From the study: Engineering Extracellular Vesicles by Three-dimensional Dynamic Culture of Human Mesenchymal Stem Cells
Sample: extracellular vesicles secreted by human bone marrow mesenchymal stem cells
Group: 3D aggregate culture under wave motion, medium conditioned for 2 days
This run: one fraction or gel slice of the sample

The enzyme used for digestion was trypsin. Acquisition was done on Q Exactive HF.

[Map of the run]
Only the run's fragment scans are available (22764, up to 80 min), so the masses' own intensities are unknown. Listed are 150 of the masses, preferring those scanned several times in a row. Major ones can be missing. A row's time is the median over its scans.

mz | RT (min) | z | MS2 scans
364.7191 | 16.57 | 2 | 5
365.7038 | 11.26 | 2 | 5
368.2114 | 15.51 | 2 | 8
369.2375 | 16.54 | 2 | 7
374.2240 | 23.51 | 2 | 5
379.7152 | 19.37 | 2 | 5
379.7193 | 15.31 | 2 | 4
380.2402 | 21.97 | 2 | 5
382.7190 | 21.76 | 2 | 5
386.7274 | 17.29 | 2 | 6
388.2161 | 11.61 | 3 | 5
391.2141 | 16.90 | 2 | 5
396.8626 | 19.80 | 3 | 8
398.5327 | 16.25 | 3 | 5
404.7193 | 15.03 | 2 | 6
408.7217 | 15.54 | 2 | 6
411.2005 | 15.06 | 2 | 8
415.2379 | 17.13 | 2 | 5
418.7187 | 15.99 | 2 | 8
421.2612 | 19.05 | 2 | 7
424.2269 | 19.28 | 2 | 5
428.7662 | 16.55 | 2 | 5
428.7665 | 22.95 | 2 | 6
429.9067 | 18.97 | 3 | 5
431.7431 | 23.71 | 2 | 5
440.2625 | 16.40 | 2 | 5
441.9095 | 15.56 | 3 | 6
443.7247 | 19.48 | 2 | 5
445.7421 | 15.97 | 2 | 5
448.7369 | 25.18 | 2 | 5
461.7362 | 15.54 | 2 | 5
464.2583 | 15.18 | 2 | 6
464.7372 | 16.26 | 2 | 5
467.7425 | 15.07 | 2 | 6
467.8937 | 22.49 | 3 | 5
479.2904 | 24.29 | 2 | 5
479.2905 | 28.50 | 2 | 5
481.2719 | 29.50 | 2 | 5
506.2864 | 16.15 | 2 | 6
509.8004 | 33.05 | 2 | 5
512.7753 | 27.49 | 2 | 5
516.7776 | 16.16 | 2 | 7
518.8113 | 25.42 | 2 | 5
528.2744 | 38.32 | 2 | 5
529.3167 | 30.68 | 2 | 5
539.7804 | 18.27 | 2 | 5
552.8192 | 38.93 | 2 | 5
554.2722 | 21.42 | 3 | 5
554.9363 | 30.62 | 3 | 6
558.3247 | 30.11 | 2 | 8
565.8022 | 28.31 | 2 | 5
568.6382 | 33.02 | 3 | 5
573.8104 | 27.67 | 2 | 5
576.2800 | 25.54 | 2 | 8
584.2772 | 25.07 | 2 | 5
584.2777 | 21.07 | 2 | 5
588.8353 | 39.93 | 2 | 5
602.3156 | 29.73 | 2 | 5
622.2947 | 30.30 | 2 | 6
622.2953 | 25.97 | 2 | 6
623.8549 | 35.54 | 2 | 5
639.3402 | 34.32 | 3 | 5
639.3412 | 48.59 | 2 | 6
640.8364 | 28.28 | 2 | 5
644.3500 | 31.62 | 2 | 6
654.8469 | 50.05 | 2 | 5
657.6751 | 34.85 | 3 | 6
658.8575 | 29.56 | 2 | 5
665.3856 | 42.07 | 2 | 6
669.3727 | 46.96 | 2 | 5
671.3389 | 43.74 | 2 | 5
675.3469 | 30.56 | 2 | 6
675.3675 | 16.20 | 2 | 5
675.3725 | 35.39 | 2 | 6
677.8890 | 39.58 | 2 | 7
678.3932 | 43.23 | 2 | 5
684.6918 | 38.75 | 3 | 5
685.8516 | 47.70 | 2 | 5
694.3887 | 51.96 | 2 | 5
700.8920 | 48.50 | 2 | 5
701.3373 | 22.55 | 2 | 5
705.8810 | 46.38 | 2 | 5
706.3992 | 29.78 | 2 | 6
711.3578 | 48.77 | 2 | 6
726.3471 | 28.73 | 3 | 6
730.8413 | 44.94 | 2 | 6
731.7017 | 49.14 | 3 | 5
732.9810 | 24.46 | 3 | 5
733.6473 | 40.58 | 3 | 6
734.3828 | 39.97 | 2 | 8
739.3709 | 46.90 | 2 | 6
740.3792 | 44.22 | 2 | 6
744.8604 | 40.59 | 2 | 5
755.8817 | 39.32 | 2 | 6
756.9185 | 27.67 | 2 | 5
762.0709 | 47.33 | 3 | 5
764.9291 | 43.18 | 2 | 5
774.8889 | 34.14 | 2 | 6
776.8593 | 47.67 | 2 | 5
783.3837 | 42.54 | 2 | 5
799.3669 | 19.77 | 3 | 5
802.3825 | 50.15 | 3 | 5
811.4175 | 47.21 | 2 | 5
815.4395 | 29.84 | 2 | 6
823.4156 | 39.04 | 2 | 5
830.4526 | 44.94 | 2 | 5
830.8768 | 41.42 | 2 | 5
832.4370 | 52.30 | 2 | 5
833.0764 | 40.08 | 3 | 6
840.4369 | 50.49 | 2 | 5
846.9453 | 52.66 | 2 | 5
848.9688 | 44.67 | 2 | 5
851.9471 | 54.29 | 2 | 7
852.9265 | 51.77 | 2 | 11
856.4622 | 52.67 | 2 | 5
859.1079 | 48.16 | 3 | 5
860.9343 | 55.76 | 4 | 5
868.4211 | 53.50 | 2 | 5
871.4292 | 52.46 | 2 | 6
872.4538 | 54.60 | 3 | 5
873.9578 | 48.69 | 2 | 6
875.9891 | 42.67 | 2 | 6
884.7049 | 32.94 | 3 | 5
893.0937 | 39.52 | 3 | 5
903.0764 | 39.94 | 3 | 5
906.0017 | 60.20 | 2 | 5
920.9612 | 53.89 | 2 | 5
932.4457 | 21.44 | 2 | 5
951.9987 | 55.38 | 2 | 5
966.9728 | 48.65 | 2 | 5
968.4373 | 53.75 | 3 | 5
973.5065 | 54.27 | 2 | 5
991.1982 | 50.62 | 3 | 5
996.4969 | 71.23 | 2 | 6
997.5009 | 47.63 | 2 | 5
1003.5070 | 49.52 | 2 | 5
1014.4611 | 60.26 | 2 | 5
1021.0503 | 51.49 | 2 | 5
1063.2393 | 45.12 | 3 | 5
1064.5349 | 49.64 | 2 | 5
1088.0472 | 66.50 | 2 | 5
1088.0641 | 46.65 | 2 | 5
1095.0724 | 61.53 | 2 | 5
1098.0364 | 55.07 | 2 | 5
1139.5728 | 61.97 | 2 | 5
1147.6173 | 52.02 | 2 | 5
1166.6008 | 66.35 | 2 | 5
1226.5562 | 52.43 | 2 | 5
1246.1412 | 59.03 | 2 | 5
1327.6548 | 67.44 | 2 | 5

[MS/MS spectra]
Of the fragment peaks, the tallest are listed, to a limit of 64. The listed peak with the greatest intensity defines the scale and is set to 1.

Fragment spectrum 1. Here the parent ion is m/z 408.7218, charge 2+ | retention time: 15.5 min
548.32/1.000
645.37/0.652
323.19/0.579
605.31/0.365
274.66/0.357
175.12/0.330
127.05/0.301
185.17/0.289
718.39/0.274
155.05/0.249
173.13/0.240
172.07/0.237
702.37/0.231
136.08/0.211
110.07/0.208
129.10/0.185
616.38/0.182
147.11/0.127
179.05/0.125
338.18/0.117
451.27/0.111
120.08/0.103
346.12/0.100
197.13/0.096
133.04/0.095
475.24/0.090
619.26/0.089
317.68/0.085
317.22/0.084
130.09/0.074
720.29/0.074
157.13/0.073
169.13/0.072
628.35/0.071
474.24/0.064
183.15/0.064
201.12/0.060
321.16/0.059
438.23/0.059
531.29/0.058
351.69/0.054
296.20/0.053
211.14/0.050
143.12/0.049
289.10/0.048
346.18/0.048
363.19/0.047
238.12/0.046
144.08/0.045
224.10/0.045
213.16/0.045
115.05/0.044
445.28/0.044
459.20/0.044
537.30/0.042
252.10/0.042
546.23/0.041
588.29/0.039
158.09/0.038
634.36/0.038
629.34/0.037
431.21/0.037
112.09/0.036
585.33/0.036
Peptide matches:
1. GNPPIYR, confident
Ions assigned: 112.09: imm. R-17, 136.08: imm. Y, 144.08: a2, 155.05: b2-17, 158.09: y1-17, 172.07: b2, 175.12: y1, 183.15: int. PI-28, 211.14: int. PI, 252.10: b3-17, 274.66: y4^2+, 321.16: y2-17, 323.19: y5^2+, 338.18: y2, 451.27: y3, 531.29: y4-17, 548.32: y4, 628.35: y5-17, 645.37: y5

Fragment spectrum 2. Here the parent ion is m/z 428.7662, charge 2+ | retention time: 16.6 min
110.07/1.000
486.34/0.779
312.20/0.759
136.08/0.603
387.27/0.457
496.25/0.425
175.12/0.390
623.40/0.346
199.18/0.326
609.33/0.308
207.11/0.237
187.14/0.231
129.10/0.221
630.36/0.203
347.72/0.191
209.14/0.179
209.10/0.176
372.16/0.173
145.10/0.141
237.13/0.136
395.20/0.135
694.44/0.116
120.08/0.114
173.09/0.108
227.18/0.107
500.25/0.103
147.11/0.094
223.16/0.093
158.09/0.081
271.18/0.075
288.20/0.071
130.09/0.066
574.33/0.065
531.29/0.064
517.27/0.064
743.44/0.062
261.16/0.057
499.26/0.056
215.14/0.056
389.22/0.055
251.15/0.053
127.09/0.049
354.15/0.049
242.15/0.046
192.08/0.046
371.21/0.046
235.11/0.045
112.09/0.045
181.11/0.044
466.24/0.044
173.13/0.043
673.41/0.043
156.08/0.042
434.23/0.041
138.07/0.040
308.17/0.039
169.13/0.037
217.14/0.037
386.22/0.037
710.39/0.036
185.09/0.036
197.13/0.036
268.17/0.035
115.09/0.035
Peptide matches:
1. LLIQQNK, probable
Ions assigned: 129.10: y1-18, 130.09: y1-17, 147.11: y1, 199.18: a2, 227.18: b2, 261.16: y2, 389.22: y3, 499.26: y4-18, 500.25: y4-17, 517.27: y4, 630.36: y5, 743.44: y6
Another precursor seems to contribute: YAHVVLR, charge 2, m/z 429.25; its peaks: 175.12: y1, 235.11: b2, 288.20: y2, 372.16: b3, 387.27: y3, 486.34: y4, 623.40: y5, 694.44: y6

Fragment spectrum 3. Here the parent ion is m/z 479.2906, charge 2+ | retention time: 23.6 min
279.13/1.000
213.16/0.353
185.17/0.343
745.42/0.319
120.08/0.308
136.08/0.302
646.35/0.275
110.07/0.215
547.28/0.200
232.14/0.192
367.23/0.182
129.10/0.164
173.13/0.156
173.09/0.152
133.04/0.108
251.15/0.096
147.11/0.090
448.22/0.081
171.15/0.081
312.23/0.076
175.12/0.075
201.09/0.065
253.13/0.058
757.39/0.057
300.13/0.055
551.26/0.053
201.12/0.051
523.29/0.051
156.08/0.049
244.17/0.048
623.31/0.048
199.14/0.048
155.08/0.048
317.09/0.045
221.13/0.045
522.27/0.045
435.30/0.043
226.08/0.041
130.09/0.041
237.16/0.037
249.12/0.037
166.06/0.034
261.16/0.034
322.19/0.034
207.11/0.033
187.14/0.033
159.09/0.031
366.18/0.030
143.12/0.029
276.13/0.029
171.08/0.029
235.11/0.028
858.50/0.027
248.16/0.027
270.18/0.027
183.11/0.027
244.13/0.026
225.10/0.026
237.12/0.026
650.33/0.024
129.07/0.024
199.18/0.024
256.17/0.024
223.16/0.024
Peptide matches:
1. VLVVVTDGR, confident
Ions assigned: 175.12: y1, 185.17: a2, 213.16: b2, 232.14: y2, 312.23: b3, 448.22: y4, 547.28: y5, 646.35: y6, 745.42: y7, 858.50: y8

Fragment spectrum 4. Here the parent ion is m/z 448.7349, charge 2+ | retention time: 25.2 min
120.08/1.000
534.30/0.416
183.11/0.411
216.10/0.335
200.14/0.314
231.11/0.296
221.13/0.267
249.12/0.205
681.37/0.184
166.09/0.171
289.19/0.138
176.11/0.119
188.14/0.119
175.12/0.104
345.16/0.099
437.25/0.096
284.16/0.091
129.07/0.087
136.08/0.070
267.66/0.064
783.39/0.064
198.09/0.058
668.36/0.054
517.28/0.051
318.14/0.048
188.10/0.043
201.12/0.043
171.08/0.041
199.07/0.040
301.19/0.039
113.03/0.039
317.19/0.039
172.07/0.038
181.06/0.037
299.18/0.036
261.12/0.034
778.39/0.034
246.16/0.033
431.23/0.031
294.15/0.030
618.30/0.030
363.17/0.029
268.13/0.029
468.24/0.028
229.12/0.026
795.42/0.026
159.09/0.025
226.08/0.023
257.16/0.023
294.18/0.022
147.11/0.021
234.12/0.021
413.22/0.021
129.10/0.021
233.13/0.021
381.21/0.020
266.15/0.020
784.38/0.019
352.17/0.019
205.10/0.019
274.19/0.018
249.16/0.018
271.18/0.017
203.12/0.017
Peptide matches:
1. TNFPYVR, confident
Ions assigned: 120.08: imm. F, 136.08: imm. Y, 175.12: y1, 188.10: a2, 198.09: b2-18, 199.07: b2-17, 216.10: b2, 233.13: int. PY-28, 257.16: y2-17, 261.12: int. PY, 267.66: y4^2+, 274.19: y2, 345.16: b3-18, 363.17: b3, 437.25: y3, 517.28: y4-17, 534.30: y4, 681.37: y5, 778.39: y6-17, 795.42: y6

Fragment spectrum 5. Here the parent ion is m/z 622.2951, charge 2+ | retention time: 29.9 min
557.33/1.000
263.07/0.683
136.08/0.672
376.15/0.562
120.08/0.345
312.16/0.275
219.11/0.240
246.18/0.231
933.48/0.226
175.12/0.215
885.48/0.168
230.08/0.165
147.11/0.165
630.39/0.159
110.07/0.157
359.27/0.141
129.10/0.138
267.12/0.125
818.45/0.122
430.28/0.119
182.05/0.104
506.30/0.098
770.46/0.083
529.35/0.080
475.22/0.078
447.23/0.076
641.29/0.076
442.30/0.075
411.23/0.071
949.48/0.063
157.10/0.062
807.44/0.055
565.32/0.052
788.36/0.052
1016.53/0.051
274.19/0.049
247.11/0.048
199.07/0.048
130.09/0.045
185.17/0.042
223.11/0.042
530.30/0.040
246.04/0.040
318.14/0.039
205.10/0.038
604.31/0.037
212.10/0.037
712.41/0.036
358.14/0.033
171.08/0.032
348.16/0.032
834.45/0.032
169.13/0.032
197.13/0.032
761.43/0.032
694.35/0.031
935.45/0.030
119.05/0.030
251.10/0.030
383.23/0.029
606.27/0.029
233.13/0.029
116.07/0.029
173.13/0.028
Peptide matches:
1. YM[+15.9949]DGMTVGVVR, confident
Ions assigned: 136.08: imm. Y, 175.12: y1, 247.11: b2-64, 274.19: y2, 430.28: y4, 529.35: y5, 630.39: y6, 761.43: y7, 818.45: y8, 933.48: y9, 1016.53: y10-64

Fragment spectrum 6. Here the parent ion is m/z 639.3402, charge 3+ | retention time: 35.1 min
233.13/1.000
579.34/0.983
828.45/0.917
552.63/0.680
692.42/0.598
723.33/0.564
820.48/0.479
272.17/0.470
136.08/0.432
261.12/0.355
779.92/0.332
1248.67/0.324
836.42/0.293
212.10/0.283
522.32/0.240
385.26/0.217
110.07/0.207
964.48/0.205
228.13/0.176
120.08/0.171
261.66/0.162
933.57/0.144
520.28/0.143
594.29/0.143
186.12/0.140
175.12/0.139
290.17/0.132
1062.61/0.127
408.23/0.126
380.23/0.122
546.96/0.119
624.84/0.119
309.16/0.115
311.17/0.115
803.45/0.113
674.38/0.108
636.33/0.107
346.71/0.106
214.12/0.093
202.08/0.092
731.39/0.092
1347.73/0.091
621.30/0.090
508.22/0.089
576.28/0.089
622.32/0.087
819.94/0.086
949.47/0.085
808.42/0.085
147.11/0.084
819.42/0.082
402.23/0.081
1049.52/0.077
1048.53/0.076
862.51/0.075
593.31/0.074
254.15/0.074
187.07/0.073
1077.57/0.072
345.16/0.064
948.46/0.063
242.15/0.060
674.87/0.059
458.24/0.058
Peptide matches:
1. PYPPNVGEEIQIGHIPR, confident
Ions assigned: 110.07: imm. H, 136.08: imm. Y, 175.12: y1, 186.12: int. NV-28, 187.07: int. GE, 212.10: int. PN, 214.12: int. NV, 233.13: a2, 242.15: int. IQ, 261.12: b2, 261.66: y4^2+, 272.17: y2, 290.17: y5^2+, 309.16: int. PPN, 311.17: int. PNV, 346.71: y6^2+, 385.26: y3, 402.23: y7-17^2+, 408.23: int. PPNV, 520.28: y14^3+, 522.32: y4, 552.63: y15^3+, 579.34: y5, 594.29: int. PPNVGE, 624.84: y11^2+, 674.38: y12^2+, 692.42: y6, 731.39: y13^2+, 779.92: y14^2+, 803.45: y7-17, 820.48: y7, 828.45: y15^2+, 933.57: y8, 1062.61: y9, 1248.67: y11, 1347.73: y12

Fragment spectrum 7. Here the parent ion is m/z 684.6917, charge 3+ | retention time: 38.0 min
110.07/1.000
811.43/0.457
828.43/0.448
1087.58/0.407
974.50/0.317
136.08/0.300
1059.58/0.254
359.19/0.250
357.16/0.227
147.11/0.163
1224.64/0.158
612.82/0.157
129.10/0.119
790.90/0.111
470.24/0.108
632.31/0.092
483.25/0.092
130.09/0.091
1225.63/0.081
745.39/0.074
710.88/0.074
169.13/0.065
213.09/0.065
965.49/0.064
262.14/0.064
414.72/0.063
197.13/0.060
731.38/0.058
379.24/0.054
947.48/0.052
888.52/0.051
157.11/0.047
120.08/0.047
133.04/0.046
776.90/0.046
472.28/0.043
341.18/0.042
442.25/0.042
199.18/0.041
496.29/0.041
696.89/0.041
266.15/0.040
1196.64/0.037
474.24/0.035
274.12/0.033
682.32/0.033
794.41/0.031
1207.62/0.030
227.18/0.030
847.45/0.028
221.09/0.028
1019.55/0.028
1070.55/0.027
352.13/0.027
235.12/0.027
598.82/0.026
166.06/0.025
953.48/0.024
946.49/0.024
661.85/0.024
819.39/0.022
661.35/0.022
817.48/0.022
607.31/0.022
Peptide matches:
1. RPIELSDYIHPVC[+57.0215]LPDK, confident
Ions assigned: 110.07: imm. H, 129.10: y1-18, 130.09: y1-17, 133.04: imm. C(cam), 136.08: imm. Y, 147.11: y1, 169.13: int. PV-28, 197.13: int. PV, 213.09: int. PD, 235.12: int. HP, 262.14: y2, 274.12: int. C[+57.0215]L, 341.18: y3-18, 357.16: int. PVC[+57.0215], 359.19: y3, 414.72: y7^2+, 470.24: int. PVC[+57.0215]L, 472.28: y4, 474.24: y8-18^2+, 483.25: y8^2+, 496.29: b4, 612.82: b10^2+, 632.31: y5, 661.35: b11^2+, 661.85: b11^2+ 13C, 682.32: int. PVC[+57.0215]LPD, 710.88: b12^2+, 731.38: y6, 790.90: b13^2+, 794.41: b7-17, 811.43: b7, 828.43: y7, 847.45: b14^2+, 946.49: a8, 947.48: y8-18, 953.48: b16^2+, 965.49: y8, 974.50: b8, 1059.58: a9, 1070.55: b9-17, 1087.58: b9, 1196.64: a10, 1207.62: b10-17, 1224.64: b10

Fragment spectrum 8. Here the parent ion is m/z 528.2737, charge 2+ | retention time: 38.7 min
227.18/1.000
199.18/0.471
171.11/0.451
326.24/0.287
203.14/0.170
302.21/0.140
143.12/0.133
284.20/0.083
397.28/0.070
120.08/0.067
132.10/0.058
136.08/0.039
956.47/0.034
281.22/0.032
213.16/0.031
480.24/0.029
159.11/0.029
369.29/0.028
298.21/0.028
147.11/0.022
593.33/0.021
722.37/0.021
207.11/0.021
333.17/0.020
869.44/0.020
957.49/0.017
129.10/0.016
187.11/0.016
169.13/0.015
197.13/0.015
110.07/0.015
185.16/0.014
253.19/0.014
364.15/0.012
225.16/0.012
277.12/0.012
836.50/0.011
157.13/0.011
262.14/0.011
Peptide matches:
1. VSFELFADK, probable
Ions assigned: 120.08: imm. F, 129.10: y1-18, 147.11: y1, 159.11: a2, 187.11: b2, 262.14: y2, 333.17: y3, 480.24: y4, 593.33: y5, 722.37: y6, 869.44: y7, 956.47: y8

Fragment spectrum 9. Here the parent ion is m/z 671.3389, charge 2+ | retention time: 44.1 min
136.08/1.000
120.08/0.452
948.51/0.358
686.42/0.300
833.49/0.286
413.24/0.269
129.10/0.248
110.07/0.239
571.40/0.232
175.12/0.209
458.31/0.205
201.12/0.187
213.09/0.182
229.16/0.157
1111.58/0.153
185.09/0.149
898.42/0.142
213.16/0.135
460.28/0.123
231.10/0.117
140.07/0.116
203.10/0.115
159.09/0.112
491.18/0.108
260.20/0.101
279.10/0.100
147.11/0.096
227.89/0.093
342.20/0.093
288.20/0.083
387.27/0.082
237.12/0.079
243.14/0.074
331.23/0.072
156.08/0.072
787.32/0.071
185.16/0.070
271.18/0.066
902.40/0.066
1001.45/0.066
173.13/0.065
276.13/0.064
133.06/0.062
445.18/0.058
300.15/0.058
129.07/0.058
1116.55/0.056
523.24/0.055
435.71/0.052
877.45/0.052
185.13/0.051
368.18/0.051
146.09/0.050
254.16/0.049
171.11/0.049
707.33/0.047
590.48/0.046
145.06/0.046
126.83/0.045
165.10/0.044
Peptide matches:
1. ETYDFDIAVLR, confident
Ions assigned: 120.08: imm. F, 136.08: imm. Y, 171.11: int. AV, 175.12: y1, 185.13: int. IA, 185.16: int. VL-28, 203.10: a2, 213.09: b2-18, 213.16: int. VL, 231.10: b2, 271.18: y2-17, 279.10: int. YD, 288.20: y2, 300.15: int. DIA, 387.27: y3, 458.31: y4, 491.18: b4-18, 571.40: y5, 686.42: y6, 833.49: y7, 948.51: y8, 1111.58: y9

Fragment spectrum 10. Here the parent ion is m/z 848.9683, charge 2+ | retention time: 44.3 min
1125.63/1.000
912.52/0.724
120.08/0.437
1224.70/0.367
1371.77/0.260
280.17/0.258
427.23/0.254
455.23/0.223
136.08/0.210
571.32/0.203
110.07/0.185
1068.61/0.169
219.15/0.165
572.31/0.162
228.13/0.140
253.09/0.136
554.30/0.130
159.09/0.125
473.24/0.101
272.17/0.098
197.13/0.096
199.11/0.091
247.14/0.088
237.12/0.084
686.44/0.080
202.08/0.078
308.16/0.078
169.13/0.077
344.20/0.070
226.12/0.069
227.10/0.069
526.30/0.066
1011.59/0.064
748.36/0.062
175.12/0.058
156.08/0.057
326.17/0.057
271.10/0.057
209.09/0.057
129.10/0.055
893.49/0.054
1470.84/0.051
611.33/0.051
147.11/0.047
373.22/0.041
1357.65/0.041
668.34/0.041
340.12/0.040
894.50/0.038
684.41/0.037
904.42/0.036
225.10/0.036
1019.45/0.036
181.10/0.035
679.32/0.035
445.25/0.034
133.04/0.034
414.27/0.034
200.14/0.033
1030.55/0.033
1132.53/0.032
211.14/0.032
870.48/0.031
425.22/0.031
Peptide matches:
1. EPVFVGGVPESLLTPR, confident
Ions assigned: 120.08: imm. F, 169.13: int. PV-28, 175.12: y1, 197.13: int. PV, 199.11: a2, 209.09: b2-18, 219.15: int. VF-28, 227.10: b2, 247.14: int. VF, 272.17: y2, 308.16: b3-18, 326.17: b3, 344.20: int. PVF, 373.22: y3, 445.25: a4, 455.23: b4-18, 473.24: b4, 554.30: b5-18, 572.31: b5, 668.34: b7-18, 894.50: y8-18, 912.52: y8, 1011.59: y9, 1068.61: y10, 1125.63: y11, 1224.70: y12, 1371.77: y13, 1470.84: y14

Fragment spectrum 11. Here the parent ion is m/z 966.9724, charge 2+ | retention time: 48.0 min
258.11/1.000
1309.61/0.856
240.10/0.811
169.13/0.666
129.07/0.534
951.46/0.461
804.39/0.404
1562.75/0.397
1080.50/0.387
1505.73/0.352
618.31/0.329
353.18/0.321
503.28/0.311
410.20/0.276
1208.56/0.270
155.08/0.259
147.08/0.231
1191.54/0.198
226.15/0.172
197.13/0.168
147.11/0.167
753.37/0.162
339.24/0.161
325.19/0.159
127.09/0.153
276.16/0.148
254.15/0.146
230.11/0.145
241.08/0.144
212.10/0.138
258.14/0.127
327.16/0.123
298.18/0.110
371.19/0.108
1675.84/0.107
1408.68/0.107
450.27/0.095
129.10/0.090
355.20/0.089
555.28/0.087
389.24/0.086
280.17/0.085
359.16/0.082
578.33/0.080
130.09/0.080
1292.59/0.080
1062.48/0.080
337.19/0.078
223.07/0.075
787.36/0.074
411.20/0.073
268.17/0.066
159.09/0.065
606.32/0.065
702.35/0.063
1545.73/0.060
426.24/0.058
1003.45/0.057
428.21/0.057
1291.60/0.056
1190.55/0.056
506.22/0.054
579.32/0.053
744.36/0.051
Peptide matches:
1. EQLGPVTQEFWDNLEK, confident
Ions assigned: 127.09: int. GP-28, 129.10: y1-18, 130.09: y1-17, 147.11: y1, 155.08: int. GP, 159.09: imm. W, 169.13: int. PV-28, 197.13: int. PV, 230.11: a2, 240.10: b2-18, 254.15: int. GPV, 258.11: b2, 258.14: y2-18, 268.17: int. LGP, 276.16: y2, 280.17: int. PVT-18, 298.18: int. PVT, 353.18: b3-18, 355.20: int. GPVT, 359.16: int. TQE, 371.19: b3, 389.24: y3, 410.20: b4-18, 426.24: int. PVTQ, 428.21: b4, 503.28: y4, 506.22: int. TQEF, 555.28: int. PVTQE, 606.32: b6-18, 618.31: y5, 702.35: int. PVTQEF, 744.36: y12-18^2+, 753.37: y12^2+, 787.36: y6-17, 804.39: y6, 951.46: y7, 1062.48: y8-18, 1080.50: y8, 1190.55: y9-18, 1191.54: y9-17, 1208.56: y9, 1291.60: y10-18, 1292.59: y10-17, 1309.61: y10, 1408.68: y11, 1505.73: y12, 1545.73: y13-17, 1562.75: y13, 1675.84: y14

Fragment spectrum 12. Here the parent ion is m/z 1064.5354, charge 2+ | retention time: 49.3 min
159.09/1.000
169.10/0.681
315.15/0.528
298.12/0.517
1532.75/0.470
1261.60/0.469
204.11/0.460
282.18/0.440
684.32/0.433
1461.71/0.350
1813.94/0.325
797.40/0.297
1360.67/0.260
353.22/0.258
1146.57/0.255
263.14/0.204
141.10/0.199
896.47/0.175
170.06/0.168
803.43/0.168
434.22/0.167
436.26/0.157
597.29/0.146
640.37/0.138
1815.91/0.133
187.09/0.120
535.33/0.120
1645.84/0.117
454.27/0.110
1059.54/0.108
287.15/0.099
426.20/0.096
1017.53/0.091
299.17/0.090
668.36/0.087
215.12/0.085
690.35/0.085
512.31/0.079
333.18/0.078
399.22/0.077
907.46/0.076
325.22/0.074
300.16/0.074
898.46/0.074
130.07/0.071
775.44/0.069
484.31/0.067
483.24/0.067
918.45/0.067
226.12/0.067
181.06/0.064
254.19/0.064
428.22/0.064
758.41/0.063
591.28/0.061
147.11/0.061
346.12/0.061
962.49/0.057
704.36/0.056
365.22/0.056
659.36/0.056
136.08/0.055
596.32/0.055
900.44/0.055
Peptide matches:
1. WQPAIATVDSYVISYTGEK, confident
Ions assigned: 136.08: imm. Y, 141.10: int. PA-28, 147.11: y1, 159.09: imm. W, 169.10: int. PA, 226.12: int. QP, 263.14: int. YV, 282.18: int. PAI, 287.15: a2, 298.12: b2-17, 315.15: b2, 333.18: y3, 353.22: int. PAIA, 434.22: y4, 454.27: int. PAIAT, 483.24: b4, 596.32: b5, 597.29: y5, 684.32: y6, 797.40: y7, 896.47: y8, 898.46: y17-18^2+, 907.46: y17^2+, 962.49: y18-18^2+, 1059.54: y9, 1146.57: y10, 1261.60: y11, 1360.67: y12, 1461.71: y13, 1532.75: y14, 1645.84: y15, 1813.94: y17

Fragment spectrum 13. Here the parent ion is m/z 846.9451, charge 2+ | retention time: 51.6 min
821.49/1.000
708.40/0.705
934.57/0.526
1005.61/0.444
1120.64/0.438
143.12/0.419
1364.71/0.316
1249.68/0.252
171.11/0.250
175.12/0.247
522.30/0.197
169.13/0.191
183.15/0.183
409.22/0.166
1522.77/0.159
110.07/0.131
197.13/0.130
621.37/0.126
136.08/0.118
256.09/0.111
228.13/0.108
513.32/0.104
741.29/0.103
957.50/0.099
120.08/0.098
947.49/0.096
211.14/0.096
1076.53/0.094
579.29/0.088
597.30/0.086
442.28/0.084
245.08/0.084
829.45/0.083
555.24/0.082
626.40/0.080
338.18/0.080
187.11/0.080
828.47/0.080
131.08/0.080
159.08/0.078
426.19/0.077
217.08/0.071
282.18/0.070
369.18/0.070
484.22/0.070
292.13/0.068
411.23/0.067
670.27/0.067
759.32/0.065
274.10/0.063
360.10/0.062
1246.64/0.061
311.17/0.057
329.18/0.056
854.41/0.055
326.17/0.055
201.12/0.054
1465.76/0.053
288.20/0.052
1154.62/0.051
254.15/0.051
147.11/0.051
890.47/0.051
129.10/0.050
Peptide matches:
1. GLGTDEDAIISVLAYR, confident
Ions assigned: 131.08: int. GT-28, 136.08: imm. Y, 143.12: a2, 159.08: int. GT, 171.11: b2, 175.12: y1, 187.11: int. SV, 201.12: int. IS, 217.08: int. TD, 228.13: b3, 245.08: int. DE, 256.09: int. GTD-18, 274.10: int. GTD, 311.17: b4-18, 329.18: b4, 338.18: y2, 360.10: int. DED, 409.22: y3, 522.30: y4, 555.24: b6-18, 621.37: y5, 670.27: b7-18, 708.40: y6, 759.32: b8, 821.49: y7, 934.57: y8, 1005.61: y9, 1120.64: y10, 1249.68: y11, 1364.71: y12, 1465.76: y13, 1522.77: y14

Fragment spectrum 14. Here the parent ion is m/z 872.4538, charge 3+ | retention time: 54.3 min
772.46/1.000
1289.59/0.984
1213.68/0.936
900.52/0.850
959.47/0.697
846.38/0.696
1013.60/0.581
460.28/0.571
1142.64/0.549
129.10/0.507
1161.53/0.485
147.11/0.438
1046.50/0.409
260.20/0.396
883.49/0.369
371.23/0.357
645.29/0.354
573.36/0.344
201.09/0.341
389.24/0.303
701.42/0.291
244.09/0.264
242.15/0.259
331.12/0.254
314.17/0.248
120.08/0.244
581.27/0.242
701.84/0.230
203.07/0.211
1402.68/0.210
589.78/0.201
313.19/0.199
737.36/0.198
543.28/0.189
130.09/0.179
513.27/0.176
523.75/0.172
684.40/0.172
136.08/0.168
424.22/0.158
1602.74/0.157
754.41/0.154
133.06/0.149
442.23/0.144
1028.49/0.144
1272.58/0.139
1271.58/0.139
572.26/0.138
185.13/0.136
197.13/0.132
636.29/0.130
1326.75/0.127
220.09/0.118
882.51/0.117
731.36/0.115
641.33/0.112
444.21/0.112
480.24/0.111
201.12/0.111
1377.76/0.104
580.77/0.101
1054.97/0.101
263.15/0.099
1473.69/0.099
Peptide matches:
1. KLEGDSTDLSDQIAELQAQIAELK, confident
Ions assigned: 129.10: y1-18, 130.09: y1-17, 147.11: y1, 185.13: int. IA, 201.09: int. AE, 201.12: int. LS, 203.07: int. DS, 242.15: int. QI, 244.09: int. DQ, 260.20: y2, 313.19: int. QIA, 314.17: int. IAE, 331.12: int. SDQ, 371.23: b3, 389.24: y3, 442.23: int. QIAE, 444.21: int. LSDQ, 460.28: y4, 480.24: b9^2+, 523.75: b10^2+, 543.28: b5, 572.26: b11-18^2+, 573.36: y5, 581.27: b11^2+, 636.29: b12-18^2+, 645.29: b12^2+, 684.40: y6-17, 701.42: y6, 701.84: b13^2+, 731.36: b7, 737.36: b14^2+, 772.46: y7, 846.38: b8, 882.51: y8-18, 883.49: y8-17, 900.52: y8, 959.47: b9, 1013.60: y9, 1028.49: b10-18, 1046.50: b10, 1142.64: y10, 1161.53: b11, 1213.68: y11, 1271.58: b12-18, 1272.58: b12-18 13C, 1289.59: b12, 1326.75: y12, 1402.68: b13, 1473.69: b14, 1602.74: b15

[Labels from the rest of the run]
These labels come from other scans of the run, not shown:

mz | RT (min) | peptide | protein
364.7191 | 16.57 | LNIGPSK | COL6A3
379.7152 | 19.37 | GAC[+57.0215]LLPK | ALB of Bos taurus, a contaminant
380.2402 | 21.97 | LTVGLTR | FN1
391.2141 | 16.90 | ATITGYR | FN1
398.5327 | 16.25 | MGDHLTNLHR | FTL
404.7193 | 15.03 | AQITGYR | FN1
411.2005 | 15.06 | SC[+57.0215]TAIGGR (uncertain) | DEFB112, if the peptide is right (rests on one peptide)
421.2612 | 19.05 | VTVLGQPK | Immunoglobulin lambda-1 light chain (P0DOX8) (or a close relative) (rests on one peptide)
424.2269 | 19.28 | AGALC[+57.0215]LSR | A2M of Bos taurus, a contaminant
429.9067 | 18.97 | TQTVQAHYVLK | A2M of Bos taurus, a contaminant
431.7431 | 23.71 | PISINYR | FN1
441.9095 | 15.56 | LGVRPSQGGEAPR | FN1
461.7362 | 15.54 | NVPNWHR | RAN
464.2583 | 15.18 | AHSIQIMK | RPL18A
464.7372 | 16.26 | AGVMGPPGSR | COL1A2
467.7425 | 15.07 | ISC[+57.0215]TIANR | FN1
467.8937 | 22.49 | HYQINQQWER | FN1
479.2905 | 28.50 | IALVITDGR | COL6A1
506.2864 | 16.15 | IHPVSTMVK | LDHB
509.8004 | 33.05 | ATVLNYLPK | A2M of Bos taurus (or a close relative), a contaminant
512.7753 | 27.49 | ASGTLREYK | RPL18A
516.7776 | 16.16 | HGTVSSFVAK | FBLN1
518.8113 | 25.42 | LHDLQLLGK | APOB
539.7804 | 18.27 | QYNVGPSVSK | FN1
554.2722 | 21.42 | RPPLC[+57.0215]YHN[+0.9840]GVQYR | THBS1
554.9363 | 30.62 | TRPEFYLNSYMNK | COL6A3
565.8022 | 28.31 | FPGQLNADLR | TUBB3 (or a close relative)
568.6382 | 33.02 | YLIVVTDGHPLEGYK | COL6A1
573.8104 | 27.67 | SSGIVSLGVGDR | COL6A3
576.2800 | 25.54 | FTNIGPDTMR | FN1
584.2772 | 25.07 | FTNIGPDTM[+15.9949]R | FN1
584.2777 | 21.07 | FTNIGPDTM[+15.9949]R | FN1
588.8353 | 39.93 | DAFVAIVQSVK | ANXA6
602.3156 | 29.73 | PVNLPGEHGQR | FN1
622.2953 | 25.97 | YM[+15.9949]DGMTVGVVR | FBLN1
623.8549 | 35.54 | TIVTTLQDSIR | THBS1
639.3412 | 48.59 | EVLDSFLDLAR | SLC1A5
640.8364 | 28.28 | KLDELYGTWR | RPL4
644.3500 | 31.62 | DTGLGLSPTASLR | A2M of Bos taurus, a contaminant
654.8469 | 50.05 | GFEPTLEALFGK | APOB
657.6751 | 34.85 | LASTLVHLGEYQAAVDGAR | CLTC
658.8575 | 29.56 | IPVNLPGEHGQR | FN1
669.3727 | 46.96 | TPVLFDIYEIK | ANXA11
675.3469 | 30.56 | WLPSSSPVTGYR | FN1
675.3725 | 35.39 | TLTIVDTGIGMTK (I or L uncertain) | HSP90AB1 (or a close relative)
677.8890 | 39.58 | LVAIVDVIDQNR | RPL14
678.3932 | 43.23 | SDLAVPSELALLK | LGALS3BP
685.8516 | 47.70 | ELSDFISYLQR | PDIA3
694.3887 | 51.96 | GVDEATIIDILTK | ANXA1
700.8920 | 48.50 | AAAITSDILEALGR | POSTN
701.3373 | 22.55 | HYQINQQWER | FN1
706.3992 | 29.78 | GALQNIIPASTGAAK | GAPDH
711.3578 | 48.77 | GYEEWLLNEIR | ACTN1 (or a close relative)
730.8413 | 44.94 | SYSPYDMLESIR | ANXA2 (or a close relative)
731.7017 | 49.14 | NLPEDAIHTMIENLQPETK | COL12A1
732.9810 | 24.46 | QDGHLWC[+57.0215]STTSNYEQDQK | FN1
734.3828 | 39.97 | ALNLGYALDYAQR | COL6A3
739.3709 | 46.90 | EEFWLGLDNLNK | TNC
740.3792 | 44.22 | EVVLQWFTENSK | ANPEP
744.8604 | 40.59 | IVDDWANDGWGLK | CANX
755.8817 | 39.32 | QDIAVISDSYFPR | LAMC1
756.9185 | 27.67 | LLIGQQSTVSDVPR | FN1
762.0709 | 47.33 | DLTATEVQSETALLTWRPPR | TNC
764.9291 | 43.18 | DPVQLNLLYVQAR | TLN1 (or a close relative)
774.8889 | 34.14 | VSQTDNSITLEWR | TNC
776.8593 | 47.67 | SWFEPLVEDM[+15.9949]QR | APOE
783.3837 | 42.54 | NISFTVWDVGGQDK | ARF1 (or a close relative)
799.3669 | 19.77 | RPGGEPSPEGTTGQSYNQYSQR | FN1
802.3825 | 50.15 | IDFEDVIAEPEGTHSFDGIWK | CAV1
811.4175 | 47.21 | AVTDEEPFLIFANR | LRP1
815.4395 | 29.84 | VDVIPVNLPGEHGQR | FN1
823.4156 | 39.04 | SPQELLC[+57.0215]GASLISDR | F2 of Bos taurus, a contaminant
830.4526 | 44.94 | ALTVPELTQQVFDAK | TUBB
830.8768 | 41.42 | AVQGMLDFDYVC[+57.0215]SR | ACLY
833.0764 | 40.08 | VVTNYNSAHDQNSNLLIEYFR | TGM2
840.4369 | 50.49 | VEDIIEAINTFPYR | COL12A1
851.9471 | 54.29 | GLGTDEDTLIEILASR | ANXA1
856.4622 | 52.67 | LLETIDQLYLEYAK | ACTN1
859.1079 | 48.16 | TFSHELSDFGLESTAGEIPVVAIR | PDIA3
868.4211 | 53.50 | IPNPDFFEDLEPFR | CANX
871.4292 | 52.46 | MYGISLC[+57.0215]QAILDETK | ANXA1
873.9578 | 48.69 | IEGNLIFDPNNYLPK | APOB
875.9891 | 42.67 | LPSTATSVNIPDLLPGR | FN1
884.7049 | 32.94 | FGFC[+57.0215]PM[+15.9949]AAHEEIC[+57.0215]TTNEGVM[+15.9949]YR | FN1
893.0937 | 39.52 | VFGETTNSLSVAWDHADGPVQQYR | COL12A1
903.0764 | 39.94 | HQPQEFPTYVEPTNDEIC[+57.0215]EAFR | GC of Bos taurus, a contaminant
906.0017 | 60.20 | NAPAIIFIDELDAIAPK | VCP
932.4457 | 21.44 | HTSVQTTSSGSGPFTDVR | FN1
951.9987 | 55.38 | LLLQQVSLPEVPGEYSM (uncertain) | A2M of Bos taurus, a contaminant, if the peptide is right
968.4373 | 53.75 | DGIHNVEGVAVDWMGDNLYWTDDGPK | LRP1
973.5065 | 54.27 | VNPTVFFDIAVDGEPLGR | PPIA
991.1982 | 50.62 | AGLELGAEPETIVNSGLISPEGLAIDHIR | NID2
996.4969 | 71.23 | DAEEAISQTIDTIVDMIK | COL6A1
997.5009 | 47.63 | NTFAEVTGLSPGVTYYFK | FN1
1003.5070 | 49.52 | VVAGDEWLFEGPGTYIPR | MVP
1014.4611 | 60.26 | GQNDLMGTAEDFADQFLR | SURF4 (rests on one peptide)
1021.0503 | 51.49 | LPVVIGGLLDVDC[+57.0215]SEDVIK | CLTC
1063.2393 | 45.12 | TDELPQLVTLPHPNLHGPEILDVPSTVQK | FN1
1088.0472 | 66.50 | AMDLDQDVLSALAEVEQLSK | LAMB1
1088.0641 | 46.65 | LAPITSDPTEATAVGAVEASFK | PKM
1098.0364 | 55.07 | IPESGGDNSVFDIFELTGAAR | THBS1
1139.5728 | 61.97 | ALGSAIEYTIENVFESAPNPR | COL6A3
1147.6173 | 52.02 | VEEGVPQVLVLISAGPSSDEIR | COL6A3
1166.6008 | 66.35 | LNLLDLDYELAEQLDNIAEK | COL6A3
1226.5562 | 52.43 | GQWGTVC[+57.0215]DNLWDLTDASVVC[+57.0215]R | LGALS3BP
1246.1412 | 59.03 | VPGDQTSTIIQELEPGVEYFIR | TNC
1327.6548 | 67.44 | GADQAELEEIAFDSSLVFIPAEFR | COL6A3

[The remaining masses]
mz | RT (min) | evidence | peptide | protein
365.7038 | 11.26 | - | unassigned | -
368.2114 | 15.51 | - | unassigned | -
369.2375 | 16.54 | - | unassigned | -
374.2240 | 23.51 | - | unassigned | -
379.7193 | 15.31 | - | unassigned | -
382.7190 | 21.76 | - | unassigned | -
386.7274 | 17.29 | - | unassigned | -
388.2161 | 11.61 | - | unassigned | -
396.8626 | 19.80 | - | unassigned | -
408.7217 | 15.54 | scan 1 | GNPPIYR | C5
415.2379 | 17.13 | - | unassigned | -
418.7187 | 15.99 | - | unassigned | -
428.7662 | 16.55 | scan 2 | LLIQQNK | PLOD1 (or a close relative)
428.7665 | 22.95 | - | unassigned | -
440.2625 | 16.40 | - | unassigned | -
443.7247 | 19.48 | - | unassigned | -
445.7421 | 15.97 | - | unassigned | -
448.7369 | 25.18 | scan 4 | TNFPYVR | COL6A3
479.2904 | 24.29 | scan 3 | VLVVVTDGR | COL12A1
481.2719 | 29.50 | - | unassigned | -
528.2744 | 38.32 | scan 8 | VSFELFADK | PPIA
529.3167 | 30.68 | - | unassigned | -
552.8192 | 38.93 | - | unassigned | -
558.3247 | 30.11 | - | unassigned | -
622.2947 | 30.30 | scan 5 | YM[+15.9949]DGMTVGVVR | FBLN1
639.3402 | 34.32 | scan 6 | PYPPNVGEEIQIGHIPR | FN1
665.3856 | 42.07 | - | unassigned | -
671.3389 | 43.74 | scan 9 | ETYDFDIAVLR | F10
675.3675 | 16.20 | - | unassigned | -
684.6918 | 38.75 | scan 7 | RPIELSDYIHPVC[+57.0215]LPDK | F2 of Bos taurus, a contaminant
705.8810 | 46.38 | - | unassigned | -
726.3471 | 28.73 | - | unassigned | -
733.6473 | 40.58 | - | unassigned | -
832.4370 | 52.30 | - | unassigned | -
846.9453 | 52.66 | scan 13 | GLGTDEDAIISVLAYR | ANXA4
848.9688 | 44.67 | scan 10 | EPVFVGGVPESLLTPR | LAMA4
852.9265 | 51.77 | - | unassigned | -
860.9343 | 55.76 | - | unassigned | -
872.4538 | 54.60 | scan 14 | KLEGDSTDLSDQIAELQAQIAELK | MYH9
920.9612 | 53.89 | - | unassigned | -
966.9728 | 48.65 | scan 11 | EQLGPVTQEFWDNLEK | APOA1 of Bos taurus, a contaminant
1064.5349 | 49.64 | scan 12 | WQPAIATVDSYVISYTGEK | TNC
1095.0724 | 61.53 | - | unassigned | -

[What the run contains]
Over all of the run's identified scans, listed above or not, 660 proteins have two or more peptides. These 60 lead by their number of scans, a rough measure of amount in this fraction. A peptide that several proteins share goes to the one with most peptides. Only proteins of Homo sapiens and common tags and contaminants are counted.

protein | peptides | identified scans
Fibronectin (FN1, P02751) | 227 | 3382
Collagen alpha-3(VI) chain (COL6A3, P12111) | 85 | 571
Collagen alpha-2(I) chain (COL1A2, P08123) | 21 | 322
Alpha-2-macroglobulin (A2M, Q7SIH1, Bos taurus), a common contaminant | 83 | 318
Collagen alpha-1(XII) chain (COL12A1, Q99715) | 75 | 282
Tenascin (TNC, P24821) | 53 | 267
Fibulin-1 (FBLN1, P23142) | 20 | 265
Actin, cytoplasmic 2 (ACTG1, P63261) (or a close relative) | 18 | 251
Thrombospondin-1 (THBS1, P07996) | 40 | 249
Collagen alpha-1(I) chain (COL1A1, P02452) | 27 | 230
Albumin (ALB, P02769, Bos taurus), a common contaminant | 31 | 202
Glyceraldehyde-3-phosphate dehydrogenase (GAPDH, P04406) | 19 | 194
Tubulin alpha-1B chain (TUBA1B, P68363) (or a close relative) | 14 | 164
Apolipoprotein B-100 (APOB, P04114) | 19 | 149
Major vault protein (MVP, Q14764) | 17 | 121
Filamin-A (FLNA, P21333) | 58 | 115
Collagen alpha-2(VI) chain (COL6A2, P12110) | 12 | 113
Basement membrane-specific heparan sulfate proteoglycan core protein (HSPG2, P98160) | 56 | 111
Annexin A5 (ANXA5, P08758) | 7 | 100
Collagen alpha-1(VI) chain (COL6A1, P12109) | 27 | 98
Inter-alpha-trypsin inhibitor heavy chain H3 (ITIH3, Q06033) | 4 | 87
Cytoplasmic dynein 1 heavy chain 1 (DYNC1H1, Q14204) | 60 | 86
Prolow-density lipoprotein receptor-related protein 1 (LRP1, Q07954) | 46 | 86
Annexin A2 (ANXA2, P07355) | 14 | 86
Clathrin heavy chain 1 (CLTC, Q00610) | 37 | 83
Pyruvate kinase PKM (PKM, P14618) | 19 | 79
Transforming growth factor-beta-induced protein ig-h3 (TGFBI, Q15582) | 16 | 61
Myosin-9 (MYH9, P35579) | 26 | 56
Transitional endoplasmic reticulum ATPase (VCP, P55072) | 22 | 53
Large ribosomal subunit protein uL10 (RPLP0, P05388) | 8 | 52
Alpha-enolase (ENO1, P06733) | 10 | 51
Talin-1 (TLN1, Q9Y490) | 34 | 48
Laminin subunit beta-1 (LAMB1, P07942) | 17 | 47
Periostin (POSTN, Q15063) | 16 | 47
Thrombospondin-4 (THBS4, P35443) | 7 | 47
Prothrombin (F2, P00735, Bos taurus), a common contaminant | 18 | 46
Laminin subunit alpha-4 (LAMA4, Q16363) | 25 | 45
Laminin subunit gamma-1 (LAMC1, P11047) | 20 | 44
Annexin A6 (ANXA6, P08133) | 16 | 44
Alpha-2-HS-glycoprotein (AHSG, P12763, Bos taurus), a common contaminant | 9 | 42
Complement C3 (C3, Q2UVX4, Bos taurus), a common contaminant | 21 | 41
Vitronectin (VTN, P04004) | 4 | 41
Alpha-1-antiproteinase (SERPINA1, P34955, Bos taurus), a common contaminant | 18 | 40
Nidogen-2 (NID2, Q14112) | 17 | 40
Keratin, type I cytoskeletal 10 (KRT10, P13645), a common contaminant | 5 | 39
Fibrillin-1 (FBN1, P35555) | 24 | 37
Tubulin beta-3 chain (TUBB3, Q13509) | 13 | 37
Filamin-C (FLNC, Q14315) | 28 | 36
Heat shock protein HSP 90-beta (HSP90AB1, P08238) | 10 | 33
Alpha-actinin-1 (ACTN1, P12814) | 16 | 32
ATP-citrate synthase (ACLY, P53396) | 15 | 31
Heat shock cognate 71 kDa protein (HSPA8, P11142) | 12 | 30
Aminopeptidase N (ANPEP, P15144) | 12 | 29
Annexin A1 (ANXA1, P04083) | 8 | 29
Elongation factor 2 (EEF2, P13639) | 16 | 28
Galectin-3-binding protein (LGALS3BP, Q08380) | 12 | 28
Histone H4 (H4C1, P62805) | 5 | 28
Filamin-B (FLNB, O75369) | 23 | 27
Inter-alpha-trypsin inhibitor heavy chain H4 (ITIH4, Q3T052, Bos taurus), a common contaminant | 9 | 27
Sodium/potassium-transporting ATPase subunit alpha-1 (ATP1A1, P05023) | 16 | 26